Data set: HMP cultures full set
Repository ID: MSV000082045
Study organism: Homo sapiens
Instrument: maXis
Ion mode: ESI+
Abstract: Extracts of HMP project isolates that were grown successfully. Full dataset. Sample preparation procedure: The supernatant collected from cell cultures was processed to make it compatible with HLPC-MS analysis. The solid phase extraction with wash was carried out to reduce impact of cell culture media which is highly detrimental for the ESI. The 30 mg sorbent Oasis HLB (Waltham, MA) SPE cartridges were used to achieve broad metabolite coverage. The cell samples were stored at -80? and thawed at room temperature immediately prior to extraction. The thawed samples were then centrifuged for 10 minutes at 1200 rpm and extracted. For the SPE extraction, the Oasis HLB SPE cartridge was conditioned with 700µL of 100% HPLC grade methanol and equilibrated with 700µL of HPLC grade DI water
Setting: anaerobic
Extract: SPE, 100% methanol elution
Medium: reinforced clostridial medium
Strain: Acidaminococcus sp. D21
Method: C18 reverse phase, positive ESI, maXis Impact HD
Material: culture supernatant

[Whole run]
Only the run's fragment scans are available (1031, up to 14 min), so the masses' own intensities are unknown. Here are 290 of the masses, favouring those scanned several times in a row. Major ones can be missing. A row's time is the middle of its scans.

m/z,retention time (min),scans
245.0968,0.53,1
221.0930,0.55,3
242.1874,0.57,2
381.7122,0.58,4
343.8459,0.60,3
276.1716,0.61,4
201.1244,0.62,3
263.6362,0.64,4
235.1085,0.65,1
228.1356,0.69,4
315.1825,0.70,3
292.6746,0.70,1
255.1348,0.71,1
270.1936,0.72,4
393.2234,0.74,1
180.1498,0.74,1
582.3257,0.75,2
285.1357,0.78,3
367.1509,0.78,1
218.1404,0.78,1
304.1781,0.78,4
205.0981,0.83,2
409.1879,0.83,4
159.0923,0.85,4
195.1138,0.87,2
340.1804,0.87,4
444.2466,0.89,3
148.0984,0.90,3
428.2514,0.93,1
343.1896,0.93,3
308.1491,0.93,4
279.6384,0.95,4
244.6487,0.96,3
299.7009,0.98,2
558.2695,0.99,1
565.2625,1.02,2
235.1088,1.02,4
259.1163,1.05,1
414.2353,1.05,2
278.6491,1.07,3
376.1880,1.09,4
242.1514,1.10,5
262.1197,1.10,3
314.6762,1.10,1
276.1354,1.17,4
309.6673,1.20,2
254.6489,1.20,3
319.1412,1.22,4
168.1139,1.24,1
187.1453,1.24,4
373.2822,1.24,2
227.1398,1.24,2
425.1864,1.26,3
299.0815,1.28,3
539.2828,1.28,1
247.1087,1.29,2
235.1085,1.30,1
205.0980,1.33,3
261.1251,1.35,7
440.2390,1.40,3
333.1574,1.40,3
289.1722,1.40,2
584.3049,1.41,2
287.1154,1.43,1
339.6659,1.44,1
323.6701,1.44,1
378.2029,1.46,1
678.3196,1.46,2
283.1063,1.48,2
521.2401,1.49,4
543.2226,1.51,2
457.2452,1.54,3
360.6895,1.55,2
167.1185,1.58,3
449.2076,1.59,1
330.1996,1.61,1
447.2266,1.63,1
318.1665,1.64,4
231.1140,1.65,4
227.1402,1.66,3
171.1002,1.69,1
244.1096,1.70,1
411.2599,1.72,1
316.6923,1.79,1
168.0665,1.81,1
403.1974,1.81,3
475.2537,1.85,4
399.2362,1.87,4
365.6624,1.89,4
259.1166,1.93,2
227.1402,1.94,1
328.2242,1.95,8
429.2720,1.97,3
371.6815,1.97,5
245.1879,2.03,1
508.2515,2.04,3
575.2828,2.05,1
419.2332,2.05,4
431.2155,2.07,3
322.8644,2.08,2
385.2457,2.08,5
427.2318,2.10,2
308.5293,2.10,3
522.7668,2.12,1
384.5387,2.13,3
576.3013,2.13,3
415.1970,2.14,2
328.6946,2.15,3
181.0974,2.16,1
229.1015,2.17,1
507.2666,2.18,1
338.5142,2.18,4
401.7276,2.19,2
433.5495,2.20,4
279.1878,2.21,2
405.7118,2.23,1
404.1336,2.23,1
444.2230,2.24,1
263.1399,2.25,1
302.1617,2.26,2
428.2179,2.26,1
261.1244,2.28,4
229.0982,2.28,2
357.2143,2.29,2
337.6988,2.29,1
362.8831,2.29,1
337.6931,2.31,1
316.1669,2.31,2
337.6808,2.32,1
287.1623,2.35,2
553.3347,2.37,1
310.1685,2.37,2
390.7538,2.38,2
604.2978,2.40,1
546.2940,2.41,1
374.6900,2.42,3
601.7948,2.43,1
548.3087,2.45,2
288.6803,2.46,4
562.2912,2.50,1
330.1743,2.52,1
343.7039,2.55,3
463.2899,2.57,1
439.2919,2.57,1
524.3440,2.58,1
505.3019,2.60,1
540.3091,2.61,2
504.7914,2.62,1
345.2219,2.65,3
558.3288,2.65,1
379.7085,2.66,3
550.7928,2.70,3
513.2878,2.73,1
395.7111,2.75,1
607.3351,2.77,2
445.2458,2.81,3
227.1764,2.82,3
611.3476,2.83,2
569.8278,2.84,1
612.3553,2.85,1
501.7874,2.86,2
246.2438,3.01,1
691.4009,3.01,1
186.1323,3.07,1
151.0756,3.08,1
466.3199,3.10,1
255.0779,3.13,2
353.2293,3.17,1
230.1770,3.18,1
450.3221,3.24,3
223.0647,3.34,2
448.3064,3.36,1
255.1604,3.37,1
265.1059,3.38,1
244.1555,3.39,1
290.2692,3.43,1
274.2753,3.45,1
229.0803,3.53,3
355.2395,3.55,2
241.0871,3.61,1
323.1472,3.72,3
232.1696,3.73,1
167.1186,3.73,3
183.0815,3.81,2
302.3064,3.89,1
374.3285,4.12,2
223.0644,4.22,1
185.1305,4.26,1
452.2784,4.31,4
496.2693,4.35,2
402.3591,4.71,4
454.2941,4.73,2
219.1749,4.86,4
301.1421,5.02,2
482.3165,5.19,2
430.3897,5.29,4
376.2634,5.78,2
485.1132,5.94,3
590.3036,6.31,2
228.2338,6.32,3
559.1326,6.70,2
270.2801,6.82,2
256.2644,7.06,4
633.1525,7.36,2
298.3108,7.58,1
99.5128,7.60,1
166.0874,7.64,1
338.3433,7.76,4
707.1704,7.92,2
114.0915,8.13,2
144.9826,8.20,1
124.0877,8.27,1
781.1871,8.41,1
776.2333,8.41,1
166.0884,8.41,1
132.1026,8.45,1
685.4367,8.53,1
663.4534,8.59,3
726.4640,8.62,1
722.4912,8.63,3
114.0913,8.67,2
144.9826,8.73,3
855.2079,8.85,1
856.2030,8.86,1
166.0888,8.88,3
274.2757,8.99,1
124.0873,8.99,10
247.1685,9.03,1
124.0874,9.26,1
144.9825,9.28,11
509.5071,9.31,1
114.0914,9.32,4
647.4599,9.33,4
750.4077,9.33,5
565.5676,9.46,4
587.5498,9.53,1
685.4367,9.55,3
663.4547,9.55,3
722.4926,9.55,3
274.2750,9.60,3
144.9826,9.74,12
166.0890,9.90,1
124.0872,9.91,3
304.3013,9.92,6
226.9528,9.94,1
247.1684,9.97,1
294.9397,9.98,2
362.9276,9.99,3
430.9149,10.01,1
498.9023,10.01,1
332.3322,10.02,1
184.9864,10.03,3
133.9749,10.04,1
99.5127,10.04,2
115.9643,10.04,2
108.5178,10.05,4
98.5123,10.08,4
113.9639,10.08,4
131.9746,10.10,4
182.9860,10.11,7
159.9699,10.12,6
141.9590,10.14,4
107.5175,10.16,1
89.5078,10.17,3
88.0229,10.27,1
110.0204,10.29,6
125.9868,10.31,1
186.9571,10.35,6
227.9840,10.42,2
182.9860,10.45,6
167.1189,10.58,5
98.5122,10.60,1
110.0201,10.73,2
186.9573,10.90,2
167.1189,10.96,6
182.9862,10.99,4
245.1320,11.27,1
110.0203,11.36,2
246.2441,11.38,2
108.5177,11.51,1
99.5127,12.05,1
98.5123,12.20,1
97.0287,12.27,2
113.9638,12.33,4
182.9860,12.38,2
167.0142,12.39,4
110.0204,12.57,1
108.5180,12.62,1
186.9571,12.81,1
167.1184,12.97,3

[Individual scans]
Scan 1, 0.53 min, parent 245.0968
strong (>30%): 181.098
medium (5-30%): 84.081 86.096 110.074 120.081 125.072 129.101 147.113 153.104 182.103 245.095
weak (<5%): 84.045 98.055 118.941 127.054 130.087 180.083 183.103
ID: Tentatively Cyclo(L-Pro-OMet), C[S+]([O-])CCC1NC(=O)C2CCCN2C1=O or a related isomer (C10H16N2O3S, [M+H]+). Likely class: Carboxylic acids and derivatives.
Annotated peaks:
  84.045 C4H6NO+
  84.081 C5H10N+
  86.096 C5H12N+
  120.081 C8H10N+
  125.072 C6H9N2O+
  129.101 C6H13N2O+
  147.113 C6H15N2O2+
  181.098 C9H13N2O2+
  245.095 precursor

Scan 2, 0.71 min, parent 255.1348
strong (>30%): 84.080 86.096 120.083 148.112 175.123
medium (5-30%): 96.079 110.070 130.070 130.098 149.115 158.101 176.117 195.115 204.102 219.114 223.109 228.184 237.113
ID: Tentatively pyrraline, NC(CCCCn1c(C=O)ccc1CO)C(=O)O or a related isomer (C12H18N2O4, [M+H]+).
Chance of each structure for C12H18N2O4 [M+H]+:
  pyrraline, NC(CCCCn1c(C=O)ccc1CO)C(=O)O 41%
  other 59%
Annotated peaks:
  84.080 C5H10N+
  86.096 C5H12N+
  148.112 C10H14N+
  175.123 C11H15N2+

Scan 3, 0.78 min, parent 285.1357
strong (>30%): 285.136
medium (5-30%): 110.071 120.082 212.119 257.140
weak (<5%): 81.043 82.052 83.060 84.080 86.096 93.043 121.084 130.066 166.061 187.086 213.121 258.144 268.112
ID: Likely CYCLO(-HIS-PHE), O=C1NC(Cc2cnc[nH]2)C(=O)NC1Cc1ccccc1 or a close isomer (C15H16N4O2, [M+H]+). Likely class: Carboxylic acids and derivatives.
Annotated peaks:
  83.060 C4H7N2+
  84.080 C5H10N+
  86.096 C5H12N+
  93.043 C5H5N2+
  110.071 C5H8N3+
  120.082 C8H10N+
  130.066 C9H8N+
  166.061 C7H8N3O2+
  187.086 C11H11N2O+
  212.119 C13H14N3+
  257.140 C14H17N4O+
  285.136 precursor

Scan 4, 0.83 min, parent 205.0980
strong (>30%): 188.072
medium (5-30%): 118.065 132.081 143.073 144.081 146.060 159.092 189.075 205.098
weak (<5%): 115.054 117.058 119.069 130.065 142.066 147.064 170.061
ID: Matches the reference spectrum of Tryptophan. Formula C11H12N2O2, ion [M+H]+, structure C(N)(Cc1c[nH]c2ccccc12)C(=O)O. Ambiguous: O=C(O)CNCc1c[nH]c2ccccc12 fits too.
Annotated peaks:
  115.054 C9H7+
  118.065 C8H8N+
  130.065 C9H8N+
  132.081 C9H10N+
  142.066 C10H8N+
  144.081 C10H10N+
  146.060 C9H8NO+
  159.092 C10H11N2+
  170.061 C11H8NO+
  188.072 C11H10NO2+
  205.098 precursor

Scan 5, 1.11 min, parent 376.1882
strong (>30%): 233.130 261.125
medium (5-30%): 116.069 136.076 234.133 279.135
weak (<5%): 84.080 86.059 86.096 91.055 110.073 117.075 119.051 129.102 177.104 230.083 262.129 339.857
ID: Likely Pro-Tyr-Pro, O=C(NC(Cc1ccc(O)cc1)C(=O)N1CCCC1C(=O)O)C1CCCN1 or a close isomer (C19H25N3O5, [M+H]+).
Annotated peaks:
  116.069 C5H10NO2+
  136.076 C8H10NO+
  233.130 C18H17+
  261.125 C17H15N3+•
  279.135 C14H19N2O4+

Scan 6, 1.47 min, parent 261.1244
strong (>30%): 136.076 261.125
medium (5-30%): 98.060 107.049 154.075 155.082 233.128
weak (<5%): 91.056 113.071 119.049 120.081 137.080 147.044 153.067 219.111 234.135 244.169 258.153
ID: Tentative: cyclo(tyrosyl-prolyl) (C14H16N2O3, [M+H]+), c1cc(CC2N=C(O)C3CCCN3C2=O)ccc1O, or a close isomer. Belongs to Organic acids and derivatives / Carboxylic acids and derivatives.
Annotated peaks:
  98.060 C5H8NO+
  107.049 C7H7O+
  113.071 C5H9N2O+
  119.049 C8H7O+
  136.076 C8H10NO+
  147.044 C9H7O2+
  155.082 C7H11N2O2+
  233.128 C13H17N2O2+
  261.125 precursor

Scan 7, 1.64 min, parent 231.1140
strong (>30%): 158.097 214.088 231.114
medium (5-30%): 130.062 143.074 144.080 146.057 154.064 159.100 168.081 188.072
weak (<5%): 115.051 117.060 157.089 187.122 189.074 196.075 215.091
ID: Tetrahydroharman-3-carboxylic acid, C13H14N2O2, [M+H]+, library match (level 2). SMILES CC1NC(C(=O)O)Cc2c1[nH]c1ccccc21. (Alkaloids and derivatives > Harmala alkaloids).
Annotated peaks:
  154.064 C11H8N+
  158.097 C11H12N+
  168.081 C12H10N+
  196.075 C13H10NO+
  231.114 precursor

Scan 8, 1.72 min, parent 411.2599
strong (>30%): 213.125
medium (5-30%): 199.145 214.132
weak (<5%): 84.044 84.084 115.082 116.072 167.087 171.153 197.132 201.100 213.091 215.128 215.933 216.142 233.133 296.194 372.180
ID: Likely CC(C)C(N)C(=O)NC(C(=O)N1CCCC1C(=O)N1CCCC1C(=O)O)C(C)C or a close isomer (C20H34N4O5, [M+H]+). Likely class: Polypeptides.
Annotated peaks:
  199.145 C10H19N2O2+
  214.132 C13H16N3+

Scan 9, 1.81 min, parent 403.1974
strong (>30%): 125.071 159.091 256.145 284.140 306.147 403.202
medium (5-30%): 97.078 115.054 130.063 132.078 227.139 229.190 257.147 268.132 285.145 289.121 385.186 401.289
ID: Tentatively CC(O)C(NC(=O)C(Cc1c[nH]c2ccccc12)NC(=O)C1CCCN1)C(=O)O or a related isomer (C20H26N4O5, [M+H]+). Likely class: Carboxylic acids and derivatives.
Annotated peaks:
  115.054 C9H7+
  125.071 C6H9N2O+
  159.091 C10H11N2+
  227.139 C11H19N2O3+
  256.145 C15H18N3O+
  268.132 C17H18NO2+
  289.121 C18H15N3O+•
  385.186 C20H25N4O4+

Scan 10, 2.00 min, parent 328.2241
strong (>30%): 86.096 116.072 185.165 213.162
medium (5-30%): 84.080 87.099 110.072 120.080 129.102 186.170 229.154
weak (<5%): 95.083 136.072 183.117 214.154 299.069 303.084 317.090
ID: Likely formula C16H29N3O4 ([M+H]+, ion C16H30N3O4+). Likely class: Carboxylic acids and derivatives.
Chance of each structure for C16H29N3O4 [M+H]+:
  Val-Leu-Pro, CC(C)CC(NC(=O)C(N)C(C)C)C(=O)N1CCCC1C(=O)O 29%
  Val-Ile-Pro, CCC(C)C(NC(=O)C(N)C(C)C)C(=O)N1CCCC1C(=O)O 14%
  Ile-Val-Pro, CCC(C)C(N)C(=O)NC(C(=O)N1CCCC1C(=O)O)C(C)C 6%
  Leu-Val-Pro, CC(C)CC(N)C(=O)NC(C(=O)N1CCCC1C(=O)O)C(C)C 5%
  other 46%
Annotated peaks:
  84.080 C5H10N+
  86.096 C5H12N+
  110.072 C5H8N3+
  120.080 C8H10N+
  129.102 C6H13N2O+
  185.165 C10H21N2O+
  229.154 C11H21N2O3+

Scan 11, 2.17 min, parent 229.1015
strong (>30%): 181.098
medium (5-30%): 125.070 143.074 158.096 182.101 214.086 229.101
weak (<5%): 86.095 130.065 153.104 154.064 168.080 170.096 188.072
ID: Tentatively cyclo(methionylpropyl), CSCCC1NC(=O)C2CCCN2C1=O or a related isomer (C10H16N2O2S, [M+H]+). Likely class: Carboxylic acids and derivatives.
Annotated peaks:
  125.070 C6H9N2O+
  181.098 C9H13N2O2+
  229.101 precursor

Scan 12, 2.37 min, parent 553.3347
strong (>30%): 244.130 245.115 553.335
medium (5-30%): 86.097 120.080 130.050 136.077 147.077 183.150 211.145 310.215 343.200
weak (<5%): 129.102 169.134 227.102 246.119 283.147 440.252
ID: Tentatively CC(C)CC(N)C(=O)N1CCCC1C(=O)NC(C(=O)N1CCCC1C(=O)NC(CCC(N)=O)C(=O)O)C(C)C or a related isomer (C26H44N6O7, [M+H]+).
Annotated peaks:
  86.097 C5H12N+
  120.080 C8H10N+
  130.050 C5H8NO3+
  147.077 C5H11N2O3+
  211.145 C11H19N2O2+
  310.215 C21H28NO+
  343.200 C20H27N2O3+
  553.335 precursor

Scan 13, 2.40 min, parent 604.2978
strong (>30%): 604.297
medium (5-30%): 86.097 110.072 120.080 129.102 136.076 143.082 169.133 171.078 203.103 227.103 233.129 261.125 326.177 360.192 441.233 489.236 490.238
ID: Tentatively beta-casochemotide-1, CC(C)C(NC(=O)C1CCCN1C(=O)C(N)Cc1ccc(O)cc1)C(=O)NC(CCC(=O)O)C(=O)N1CCCC1C(=O)O or a related isomer (C29H41N5O9, [M+H]+). Likely class: Polypeptides.
Annotated peaks:
  86.097 C5H12N+
  120.080 C8H10N+
  129.102 C6H13N2O+
  136.076 C8H10NO+
  143.082 C6H11N2O2+
  169.133 C9H17N2O+
  171.078 C10H9N3+•
  203.103 C8H15N2O4+
  227.103 C10H15N2O4+
  233.129 C13H17N2O2+
  360.192 C19H26N3O4+
  441.233 C20H33N4O7+
  604.297 precursor

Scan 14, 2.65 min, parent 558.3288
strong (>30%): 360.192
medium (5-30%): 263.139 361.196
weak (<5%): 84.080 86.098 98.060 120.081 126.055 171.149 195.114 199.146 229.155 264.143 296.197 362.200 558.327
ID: Likely CC(C)C(N)C(=O)NC(C(=O)N1CCCC1C(=O)N1CCCC1C(=O)NC(Cc1ccccc1)C(=O)O)C(C)C or a close isomer (C29H43N5O6, [M+H]+). Likely class: Polypeptides.
Annotated peaks:
  263.139 C14H19N2O3+
  360.192 C19H26N3O4+
  558.327 precursor

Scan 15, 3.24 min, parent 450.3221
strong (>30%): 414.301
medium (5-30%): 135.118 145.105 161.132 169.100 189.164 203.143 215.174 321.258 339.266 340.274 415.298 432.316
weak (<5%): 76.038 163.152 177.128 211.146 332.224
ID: Tentative: Glycoursodeoxycholic acid (C26H43NO5, [M+H]+), CC(CCC(=O)NCC(=O)O)C1CCC2C3C(O)CC4CC(O)CCC4(C)C3CCC12C, or a close isomer. Alternative with the same formula: glycodeoxycholic acid (CC(CCC(=O)NCC(=O)O)C1CCC2C3CCC4CC(O)CCC4(C)C3CC(O)C12C).
Annotated peaks:
  161.132 C12H17+
  177.128 C12H17O+
  189.164 C14H21+
  203.143 C14H19O+
  211.146 C16H19+
  321.258 C24H33+
  339.266 C24H35O+
  414.301 C26H40NO3+

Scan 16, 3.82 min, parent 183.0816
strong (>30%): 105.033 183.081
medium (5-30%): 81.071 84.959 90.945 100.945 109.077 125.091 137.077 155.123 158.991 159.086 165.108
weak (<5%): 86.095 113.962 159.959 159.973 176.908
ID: [M+H]+ of C13H10O, probably Benzophenone, O=C(c1ccccc1)c1ccccc1. Likely class: Benzene and substituted derivatives. This scan alone may not settle the call.
Chance of each structure for C13H10O [M+H]+:
  Benzophenone, O=C(c1ccccc1)c1ccccc1 86%
  other 14%
Annotated peaks:
  105.033 C7H5O+ benzoyl
  183.081 precursor

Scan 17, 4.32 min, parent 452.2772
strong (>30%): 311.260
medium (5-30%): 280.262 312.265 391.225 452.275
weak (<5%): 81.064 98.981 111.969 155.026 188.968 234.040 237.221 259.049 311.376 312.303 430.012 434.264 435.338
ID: [M+H]+ of LPE 16:1, C21H42NO7P (rule-based lipid annotation).
Annotated peaks:
  280.262 C18H34NO+
  391.225 C19H36O6P+
  452.275 precursor

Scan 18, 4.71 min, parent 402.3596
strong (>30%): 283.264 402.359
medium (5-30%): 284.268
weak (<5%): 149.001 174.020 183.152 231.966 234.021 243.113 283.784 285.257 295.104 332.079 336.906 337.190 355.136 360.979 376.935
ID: Tentatively 2-hexadecanoyloxyethyl-bis(2-hydroxyethyl)-methylazanium, CCCCCCCCCCCCCCCC(=O)OCC[N+](C)(CCO)CCO or a related isomer (C23H48NO4, [M]+). This scan alone may not settle the call.
Annotated peaks:
  283.264 C18H35O2+
  402.359 precursor

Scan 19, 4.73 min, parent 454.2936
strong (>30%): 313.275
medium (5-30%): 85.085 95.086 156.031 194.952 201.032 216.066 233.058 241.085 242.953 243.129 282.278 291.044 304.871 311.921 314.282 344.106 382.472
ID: lysophosphatidylethanolamine; LPE 16:0; C21H44NO7P; [M+H]+. Branching and the place of the chain on the backbone are not determined.
Annotated peaks:
  95.086 C7H11+
  282.278 C18H36NO+

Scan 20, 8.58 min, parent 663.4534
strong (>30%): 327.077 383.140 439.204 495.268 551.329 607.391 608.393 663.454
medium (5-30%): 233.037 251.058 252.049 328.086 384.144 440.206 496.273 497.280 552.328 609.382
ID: Formula C42H63O4P, ion [M+H]+. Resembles Tris(2,4-di-tert-butylphenyl)phosphate (CC(C)(C)c1ccc(OP(=O)(Oc2ccc(C(C)(C)C)cc2C(C)(C)C)Oc2ccc(C(C)(C)C)cc2C(C)(C)C)c(C(C)(C)C)c1) but not peak for peak; possibly an isomer. (Organic acids and derivatives / Organic phosphoric acids and derivatives).
Annotated peaks:
  383.140 C22H24O4P+
  439.204 C26H32O4P+
  495.268 C30H40O4P+
  551.329 C34H48O4P+
  607.391 C38H56O4P+
  663.454 precursor

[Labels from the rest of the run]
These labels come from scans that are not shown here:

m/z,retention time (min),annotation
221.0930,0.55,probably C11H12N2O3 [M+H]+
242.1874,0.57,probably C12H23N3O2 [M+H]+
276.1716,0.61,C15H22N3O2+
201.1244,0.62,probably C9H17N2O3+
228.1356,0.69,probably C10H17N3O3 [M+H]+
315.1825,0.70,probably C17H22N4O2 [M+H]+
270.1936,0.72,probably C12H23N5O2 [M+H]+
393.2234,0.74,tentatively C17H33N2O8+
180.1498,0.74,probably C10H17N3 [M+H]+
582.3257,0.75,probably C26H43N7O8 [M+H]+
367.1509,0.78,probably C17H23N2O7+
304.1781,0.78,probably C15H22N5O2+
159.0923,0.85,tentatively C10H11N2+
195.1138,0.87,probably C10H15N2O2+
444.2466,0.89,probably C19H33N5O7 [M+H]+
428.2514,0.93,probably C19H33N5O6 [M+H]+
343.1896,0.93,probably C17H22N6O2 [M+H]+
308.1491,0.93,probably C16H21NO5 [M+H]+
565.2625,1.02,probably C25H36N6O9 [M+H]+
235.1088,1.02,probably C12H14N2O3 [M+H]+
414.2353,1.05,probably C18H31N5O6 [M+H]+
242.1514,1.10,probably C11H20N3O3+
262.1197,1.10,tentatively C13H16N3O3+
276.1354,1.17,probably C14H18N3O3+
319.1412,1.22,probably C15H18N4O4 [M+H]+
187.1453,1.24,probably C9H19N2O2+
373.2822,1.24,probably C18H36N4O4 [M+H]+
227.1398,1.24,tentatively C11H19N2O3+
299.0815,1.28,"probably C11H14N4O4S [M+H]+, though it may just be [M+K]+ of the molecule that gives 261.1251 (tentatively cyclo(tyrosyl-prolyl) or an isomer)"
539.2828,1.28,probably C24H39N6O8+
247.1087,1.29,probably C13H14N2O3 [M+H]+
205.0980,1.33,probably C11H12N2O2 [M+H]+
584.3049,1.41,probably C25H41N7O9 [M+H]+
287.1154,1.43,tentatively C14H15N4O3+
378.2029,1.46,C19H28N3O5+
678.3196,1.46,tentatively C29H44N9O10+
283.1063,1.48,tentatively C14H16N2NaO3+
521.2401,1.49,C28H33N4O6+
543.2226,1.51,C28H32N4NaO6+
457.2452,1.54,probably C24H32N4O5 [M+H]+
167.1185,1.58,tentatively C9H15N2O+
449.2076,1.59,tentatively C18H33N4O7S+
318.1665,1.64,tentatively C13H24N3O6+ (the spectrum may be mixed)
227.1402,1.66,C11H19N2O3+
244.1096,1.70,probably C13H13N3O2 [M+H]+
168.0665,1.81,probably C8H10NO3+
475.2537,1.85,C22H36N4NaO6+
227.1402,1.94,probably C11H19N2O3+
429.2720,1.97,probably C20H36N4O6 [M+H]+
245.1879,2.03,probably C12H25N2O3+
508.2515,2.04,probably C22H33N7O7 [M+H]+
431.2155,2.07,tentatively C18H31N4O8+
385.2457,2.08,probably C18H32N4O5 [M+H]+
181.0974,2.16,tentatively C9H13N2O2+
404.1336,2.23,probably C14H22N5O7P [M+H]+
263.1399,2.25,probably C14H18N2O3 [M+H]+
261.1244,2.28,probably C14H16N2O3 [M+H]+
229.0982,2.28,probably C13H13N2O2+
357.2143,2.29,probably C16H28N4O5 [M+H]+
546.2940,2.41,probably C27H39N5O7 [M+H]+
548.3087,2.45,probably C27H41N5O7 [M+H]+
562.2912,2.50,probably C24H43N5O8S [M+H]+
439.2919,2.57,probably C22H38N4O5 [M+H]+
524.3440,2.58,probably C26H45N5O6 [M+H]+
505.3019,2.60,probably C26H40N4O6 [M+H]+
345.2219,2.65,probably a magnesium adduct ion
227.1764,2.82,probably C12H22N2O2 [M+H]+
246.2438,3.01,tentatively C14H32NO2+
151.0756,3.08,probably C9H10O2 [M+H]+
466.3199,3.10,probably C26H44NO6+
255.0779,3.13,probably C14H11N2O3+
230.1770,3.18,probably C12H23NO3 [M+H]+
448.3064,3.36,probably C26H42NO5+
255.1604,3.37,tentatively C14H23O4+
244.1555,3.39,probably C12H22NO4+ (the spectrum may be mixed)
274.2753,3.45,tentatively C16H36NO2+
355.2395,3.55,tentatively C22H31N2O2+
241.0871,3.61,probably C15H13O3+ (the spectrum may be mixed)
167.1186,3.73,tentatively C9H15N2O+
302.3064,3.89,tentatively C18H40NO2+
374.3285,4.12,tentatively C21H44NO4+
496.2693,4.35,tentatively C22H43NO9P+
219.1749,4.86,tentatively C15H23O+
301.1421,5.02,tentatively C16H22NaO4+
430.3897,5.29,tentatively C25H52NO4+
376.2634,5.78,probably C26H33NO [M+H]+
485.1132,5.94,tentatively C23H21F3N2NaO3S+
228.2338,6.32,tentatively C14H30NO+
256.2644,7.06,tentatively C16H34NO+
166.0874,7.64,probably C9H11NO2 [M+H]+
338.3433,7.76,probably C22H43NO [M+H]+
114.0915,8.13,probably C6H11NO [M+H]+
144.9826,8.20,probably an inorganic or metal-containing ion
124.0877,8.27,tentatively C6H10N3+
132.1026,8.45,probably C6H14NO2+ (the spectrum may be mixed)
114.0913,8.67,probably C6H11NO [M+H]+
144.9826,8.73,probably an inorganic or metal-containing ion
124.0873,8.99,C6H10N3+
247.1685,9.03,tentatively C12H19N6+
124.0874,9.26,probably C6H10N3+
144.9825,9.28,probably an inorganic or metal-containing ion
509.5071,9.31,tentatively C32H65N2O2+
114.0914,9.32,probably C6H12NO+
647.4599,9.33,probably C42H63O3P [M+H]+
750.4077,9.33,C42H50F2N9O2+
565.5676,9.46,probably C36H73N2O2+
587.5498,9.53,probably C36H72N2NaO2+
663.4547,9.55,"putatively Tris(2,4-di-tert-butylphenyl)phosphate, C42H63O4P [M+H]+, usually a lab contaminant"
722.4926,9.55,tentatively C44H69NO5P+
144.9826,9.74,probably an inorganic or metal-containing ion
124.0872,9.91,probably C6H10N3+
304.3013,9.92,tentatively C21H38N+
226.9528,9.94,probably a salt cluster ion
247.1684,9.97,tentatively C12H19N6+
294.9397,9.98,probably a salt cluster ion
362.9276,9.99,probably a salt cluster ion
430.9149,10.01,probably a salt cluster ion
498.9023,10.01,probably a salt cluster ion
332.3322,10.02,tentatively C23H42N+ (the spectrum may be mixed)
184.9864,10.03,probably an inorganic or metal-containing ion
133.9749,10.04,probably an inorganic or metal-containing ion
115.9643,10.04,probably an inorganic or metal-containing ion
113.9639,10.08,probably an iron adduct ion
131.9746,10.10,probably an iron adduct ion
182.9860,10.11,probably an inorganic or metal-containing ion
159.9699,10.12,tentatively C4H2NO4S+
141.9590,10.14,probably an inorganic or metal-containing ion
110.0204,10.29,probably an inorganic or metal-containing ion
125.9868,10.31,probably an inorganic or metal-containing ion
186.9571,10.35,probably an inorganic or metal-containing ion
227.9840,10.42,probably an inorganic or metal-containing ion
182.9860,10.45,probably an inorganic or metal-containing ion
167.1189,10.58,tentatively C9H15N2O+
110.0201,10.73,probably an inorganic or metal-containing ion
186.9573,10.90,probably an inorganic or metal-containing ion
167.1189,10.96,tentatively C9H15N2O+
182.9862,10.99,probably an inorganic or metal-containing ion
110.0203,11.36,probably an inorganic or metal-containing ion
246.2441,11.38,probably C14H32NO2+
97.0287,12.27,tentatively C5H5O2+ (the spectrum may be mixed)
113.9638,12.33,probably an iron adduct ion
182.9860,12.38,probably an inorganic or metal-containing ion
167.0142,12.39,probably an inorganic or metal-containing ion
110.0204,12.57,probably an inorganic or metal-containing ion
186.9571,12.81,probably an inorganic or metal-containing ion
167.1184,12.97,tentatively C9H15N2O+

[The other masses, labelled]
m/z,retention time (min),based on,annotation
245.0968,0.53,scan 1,"tentatively Cyclo(L-Pro-OMet) or an isomer, C10H16N2O3S [M+H]+"
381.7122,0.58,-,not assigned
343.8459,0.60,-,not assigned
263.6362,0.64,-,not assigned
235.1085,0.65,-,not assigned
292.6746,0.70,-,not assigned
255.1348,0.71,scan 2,"tentatively pyrraline or an isomer, C12H18N2O4 [M+H]+"
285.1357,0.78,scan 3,"likely CYCLO(-HIS-PHE) or an isomer, C15H16N4O2 [M+H]+"
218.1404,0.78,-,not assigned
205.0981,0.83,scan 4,"putatively Tryptophan or an isomer, C11H12N2O2 [M+H]+"
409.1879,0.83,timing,probably [2M+H]+ of the molecule that gives 205.0981 (putatively Tryptophan or an isomer)
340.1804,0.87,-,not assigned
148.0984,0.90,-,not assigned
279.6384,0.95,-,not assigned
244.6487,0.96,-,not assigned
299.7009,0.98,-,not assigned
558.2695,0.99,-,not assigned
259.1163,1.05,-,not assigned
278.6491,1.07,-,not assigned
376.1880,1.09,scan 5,"likely Pro-Tyr-Pro or an isomer, C19H25N3O5 [M+H]+"
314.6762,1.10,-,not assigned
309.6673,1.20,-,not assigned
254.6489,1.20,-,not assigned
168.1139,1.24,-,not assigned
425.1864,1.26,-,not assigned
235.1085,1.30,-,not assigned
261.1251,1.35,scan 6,"tentatively cyclo(tyrosyl-prolyl) or an isomer, C14H16N2O3 [M+H]+"
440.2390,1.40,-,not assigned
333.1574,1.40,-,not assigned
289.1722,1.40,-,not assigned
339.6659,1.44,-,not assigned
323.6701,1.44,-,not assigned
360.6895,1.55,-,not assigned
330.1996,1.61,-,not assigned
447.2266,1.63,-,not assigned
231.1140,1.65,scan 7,"putatively Tetrahydroharman-3-carboxylic acid, C13H14N2O2 [M+H]+"
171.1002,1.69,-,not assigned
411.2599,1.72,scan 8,"likely CC(C)C(N)C(=O)NC(C(=O)N1CCCC1C(=O)N1CCCC1C(=O)O)C(C)C or an isomer, C20H34N4O5 [M+H]+"
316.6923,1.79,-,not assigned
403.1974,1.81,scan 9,"tentatively CC(O)C(NC(=O)C(Cc1c[nH]c2ccccc12)NC(=O)C1CCCN1)C(=O)O or an isomer, C20H26N4O5 [M+H]+"
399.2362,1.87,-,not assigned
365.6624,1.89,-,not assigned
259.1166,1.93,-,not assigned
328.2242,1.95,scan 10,probably C16H29N3O4 [M+H]+
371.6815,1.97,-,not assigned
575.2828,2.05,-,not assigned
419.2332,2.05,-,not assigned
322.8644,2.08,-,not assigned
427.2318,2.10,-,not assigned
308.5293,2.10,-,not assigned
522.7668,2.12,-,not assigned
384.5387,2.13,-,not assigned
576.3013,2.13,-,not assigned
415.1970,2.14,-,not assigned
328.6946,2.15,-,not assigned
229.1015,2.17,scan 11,"tentatively cyclo(methionylpropyl) or an isomer, C10H16N2O2S [M+H]+"
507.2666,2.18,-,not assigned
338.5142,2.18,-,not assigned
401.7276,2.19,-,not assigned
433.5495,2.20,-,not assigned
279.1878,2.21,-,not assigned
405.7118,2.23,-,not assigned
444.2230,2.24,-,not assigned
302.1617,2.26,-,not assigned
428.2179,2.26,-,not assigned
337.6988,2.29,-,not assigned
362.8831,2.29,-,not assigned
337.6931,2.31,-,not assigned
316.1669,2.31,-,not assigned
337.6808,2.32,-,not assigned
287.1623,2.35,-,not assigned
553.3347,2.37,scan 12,"tentatively CC(C)CC(N)C(=O)N1CCCC1C(=O)NC(C(=O)N1CCCC1C(=O)NC(CCC(N)=O)C(=O)O)C(C)C or an isomer, C26H44N6O7 [M+H]+"
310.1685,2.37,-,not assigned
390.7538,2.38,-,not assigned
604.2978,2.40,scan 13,"tentatively beta-casochemotide-1 or an isomer, C29H41N5O9 [M+H]+"
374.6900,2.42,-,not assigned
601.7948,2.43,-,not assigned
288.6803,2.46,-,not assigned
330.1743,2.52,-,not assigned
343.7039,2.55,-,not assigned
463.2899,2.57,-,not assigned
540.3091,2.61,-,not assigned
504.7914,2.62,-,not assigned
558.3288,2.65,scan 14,"likely CC(C)C(N)C(=O)NC(C(=O)N1CCCC1C(=O)N1CCCC1C(=O)NC(Cc1ccccc1)C(=O)O)C(C)C or an isomer, C29H43N5O6 [M+H]+"
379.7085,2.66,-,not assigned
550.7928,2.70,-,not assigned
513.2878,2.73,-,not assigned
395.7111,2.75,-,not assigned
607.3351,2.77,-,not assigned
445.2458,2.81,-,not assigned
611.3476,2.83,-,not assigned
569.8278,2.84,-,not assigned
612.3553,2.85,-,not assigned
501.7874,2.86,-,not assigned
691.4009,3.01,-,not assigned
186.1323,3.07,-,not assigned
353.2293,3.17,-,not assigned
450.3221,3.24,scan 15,"tentatively Glycoursodeoxycholic acid or an isomer, C26H43NO5 [M+H]+"
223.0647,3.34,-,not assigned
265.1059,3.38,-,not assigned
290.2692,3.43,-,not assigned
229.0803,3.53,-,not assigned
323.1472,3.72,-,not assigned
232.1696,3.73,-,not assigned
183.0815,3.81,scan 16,"likely Benzophenone, C13H10O [M+H]+, usually a lab contaminant"
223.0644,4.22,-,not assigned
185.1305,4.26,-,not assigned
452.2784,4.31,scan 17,"LPE 16:1, C21H42NO7P [M+H]+"
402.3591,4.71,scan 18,"tentatively 2-hexadecanoyloxyethyl-bis(2-hydroxyethyl)-methylazanium or an isomer, C23H48NO4 [M]+, usually a lab contaminant"
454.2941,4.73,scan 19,"LPE 16:0, C21H44NO7P [M+H]+"
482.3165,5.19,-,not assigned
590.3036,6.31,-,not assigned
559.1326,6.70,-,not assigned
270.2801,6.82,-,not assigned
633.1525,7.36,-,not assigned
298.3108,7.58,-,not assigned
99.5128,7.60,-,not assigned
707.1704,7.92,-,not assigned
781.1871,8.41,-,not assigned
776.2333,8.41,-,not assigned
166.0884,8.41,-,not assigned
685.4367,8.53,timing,"probably [M+Na]+ of the molecule that gives 663.4534 (tentatively Tris(2,4-di-tert-butylphenyl)phosphate or an isomer), usually a lab contaminant"
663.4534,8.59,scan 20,"tentatively Tris(2,4-di-tert-butylphenyl)phosphate or an isomer, C42H63O4P [M+H]+, usually a lab contaminant"
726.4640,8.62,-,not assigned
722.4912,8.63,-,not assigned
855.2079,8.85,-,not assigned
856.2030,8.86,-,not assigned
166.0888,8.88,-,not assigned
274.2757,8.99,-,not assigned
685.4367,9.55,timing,"probably [M+Na]+ of the molecule that gives 663.4547 (putatively Tris(2,4-di-tert-butylphenyl)phosphate), usually a lab contaminant"
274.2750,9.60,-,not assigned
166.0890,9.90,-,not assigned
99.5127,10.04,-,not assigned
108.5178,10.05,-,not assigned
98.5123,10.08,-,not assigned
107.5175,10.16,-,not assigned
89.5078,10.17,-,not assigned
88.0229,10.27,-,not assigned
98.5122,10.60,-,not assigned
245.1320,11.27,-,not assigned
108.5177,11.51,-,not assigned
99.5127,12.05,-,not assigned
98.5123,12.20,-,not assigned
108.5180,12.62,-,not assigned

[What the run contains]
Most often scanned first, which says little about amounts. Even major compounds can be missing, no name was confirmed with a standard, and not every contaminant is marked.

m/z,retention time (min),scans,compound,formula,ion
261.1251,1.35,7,tentatively cyclo(tyrosyl-prolyl) or an isomer,C14H16N2O3,[M+H]+
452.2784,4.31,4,LPE 16:1,C21H42NO7P,[M+H]+
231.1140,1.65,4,putatively Tetrahydroharman-3-carboxylic acid,C13H14N2O2,[M+H]+
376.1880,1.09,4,likely Pro-Tyr-Pro or an isomer,C19H25N3O5,[M+H]+
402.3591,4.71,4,"tentatively 2-hexadecanoyloxyethyl-bis(2-hydroxyethyl)-methylazanium or an isomer, usually a lab contaminant",C23H48NO4,[M]+
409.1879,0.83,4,putatively Tryptophan or an isomer,C11H12N2O2,probably [2M+H]+
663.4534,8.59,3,"tentatively Tris(2,4-di-tert-butylphenyl)phosphate or an isomer, usually a lab contaminant",C42H63O4P,[M+H]+
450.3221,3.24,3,tentatively Glycoursodeoxycholic acid or an isomer,C26H43NO5,[M+H]+
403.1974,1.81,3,tentatively CC(O)C(NC(=O)C(Cc1c[nH]c2ccccc12)NC(=O)C1CCCN1)C(=O)O or an isomer,C20H26N4O5,[M+H]+
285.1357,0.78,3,likely CYCLO(-HIS-PHE) or an isomer,C15H16N4O2,[M+H]+
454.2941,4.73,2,LPE 16:0,C21H44NO7P,[M+H]+
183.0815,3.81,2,"likely Benzophenone, usually a lab contaminant",C13H10O,[M+H]+
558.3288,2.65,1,likely CC(C)C(N)C(=O)NC(C(=O)N1CCCC1C(=O)N1CCCC1C(=O)NC(Cc1ccccc1)C(=O)O)C(C)C or an isomer,C29H43N5O6,[M+H]+
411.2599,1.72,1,likely CC(C)C(N)C(=O)NC(C(=O)N1CCCC1C(=O)N1CCCC1C(=O)O)C(C)C or an isomer,C20H34N4O5,[M+H]+
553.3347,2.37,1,tentatively CC(C)CC(N)C(=O)N1CCCC1C(=O)NC(C(=O)N1CCCC1C(=O)NC(CCC(N)=O)C(=O)O)C(C)C or an isomer,C26H44N6O7,[M+H]+
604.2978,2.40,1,tentatively beta-casochemotide-1 or an isomer,C29H41N5O9,[M+H]+
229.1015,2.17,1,tentatively cyclo(methionylpropyl) or an isomer,C10H16N2O2S,[M+H]+
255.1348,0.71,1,tentatively pyrraline or an isomer,C12H18N2O4,[M+H]+
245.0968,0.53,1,tentatively Cyclo(L-Pro-OMet) or an isomer,C10H16N2O3S,[M+H]+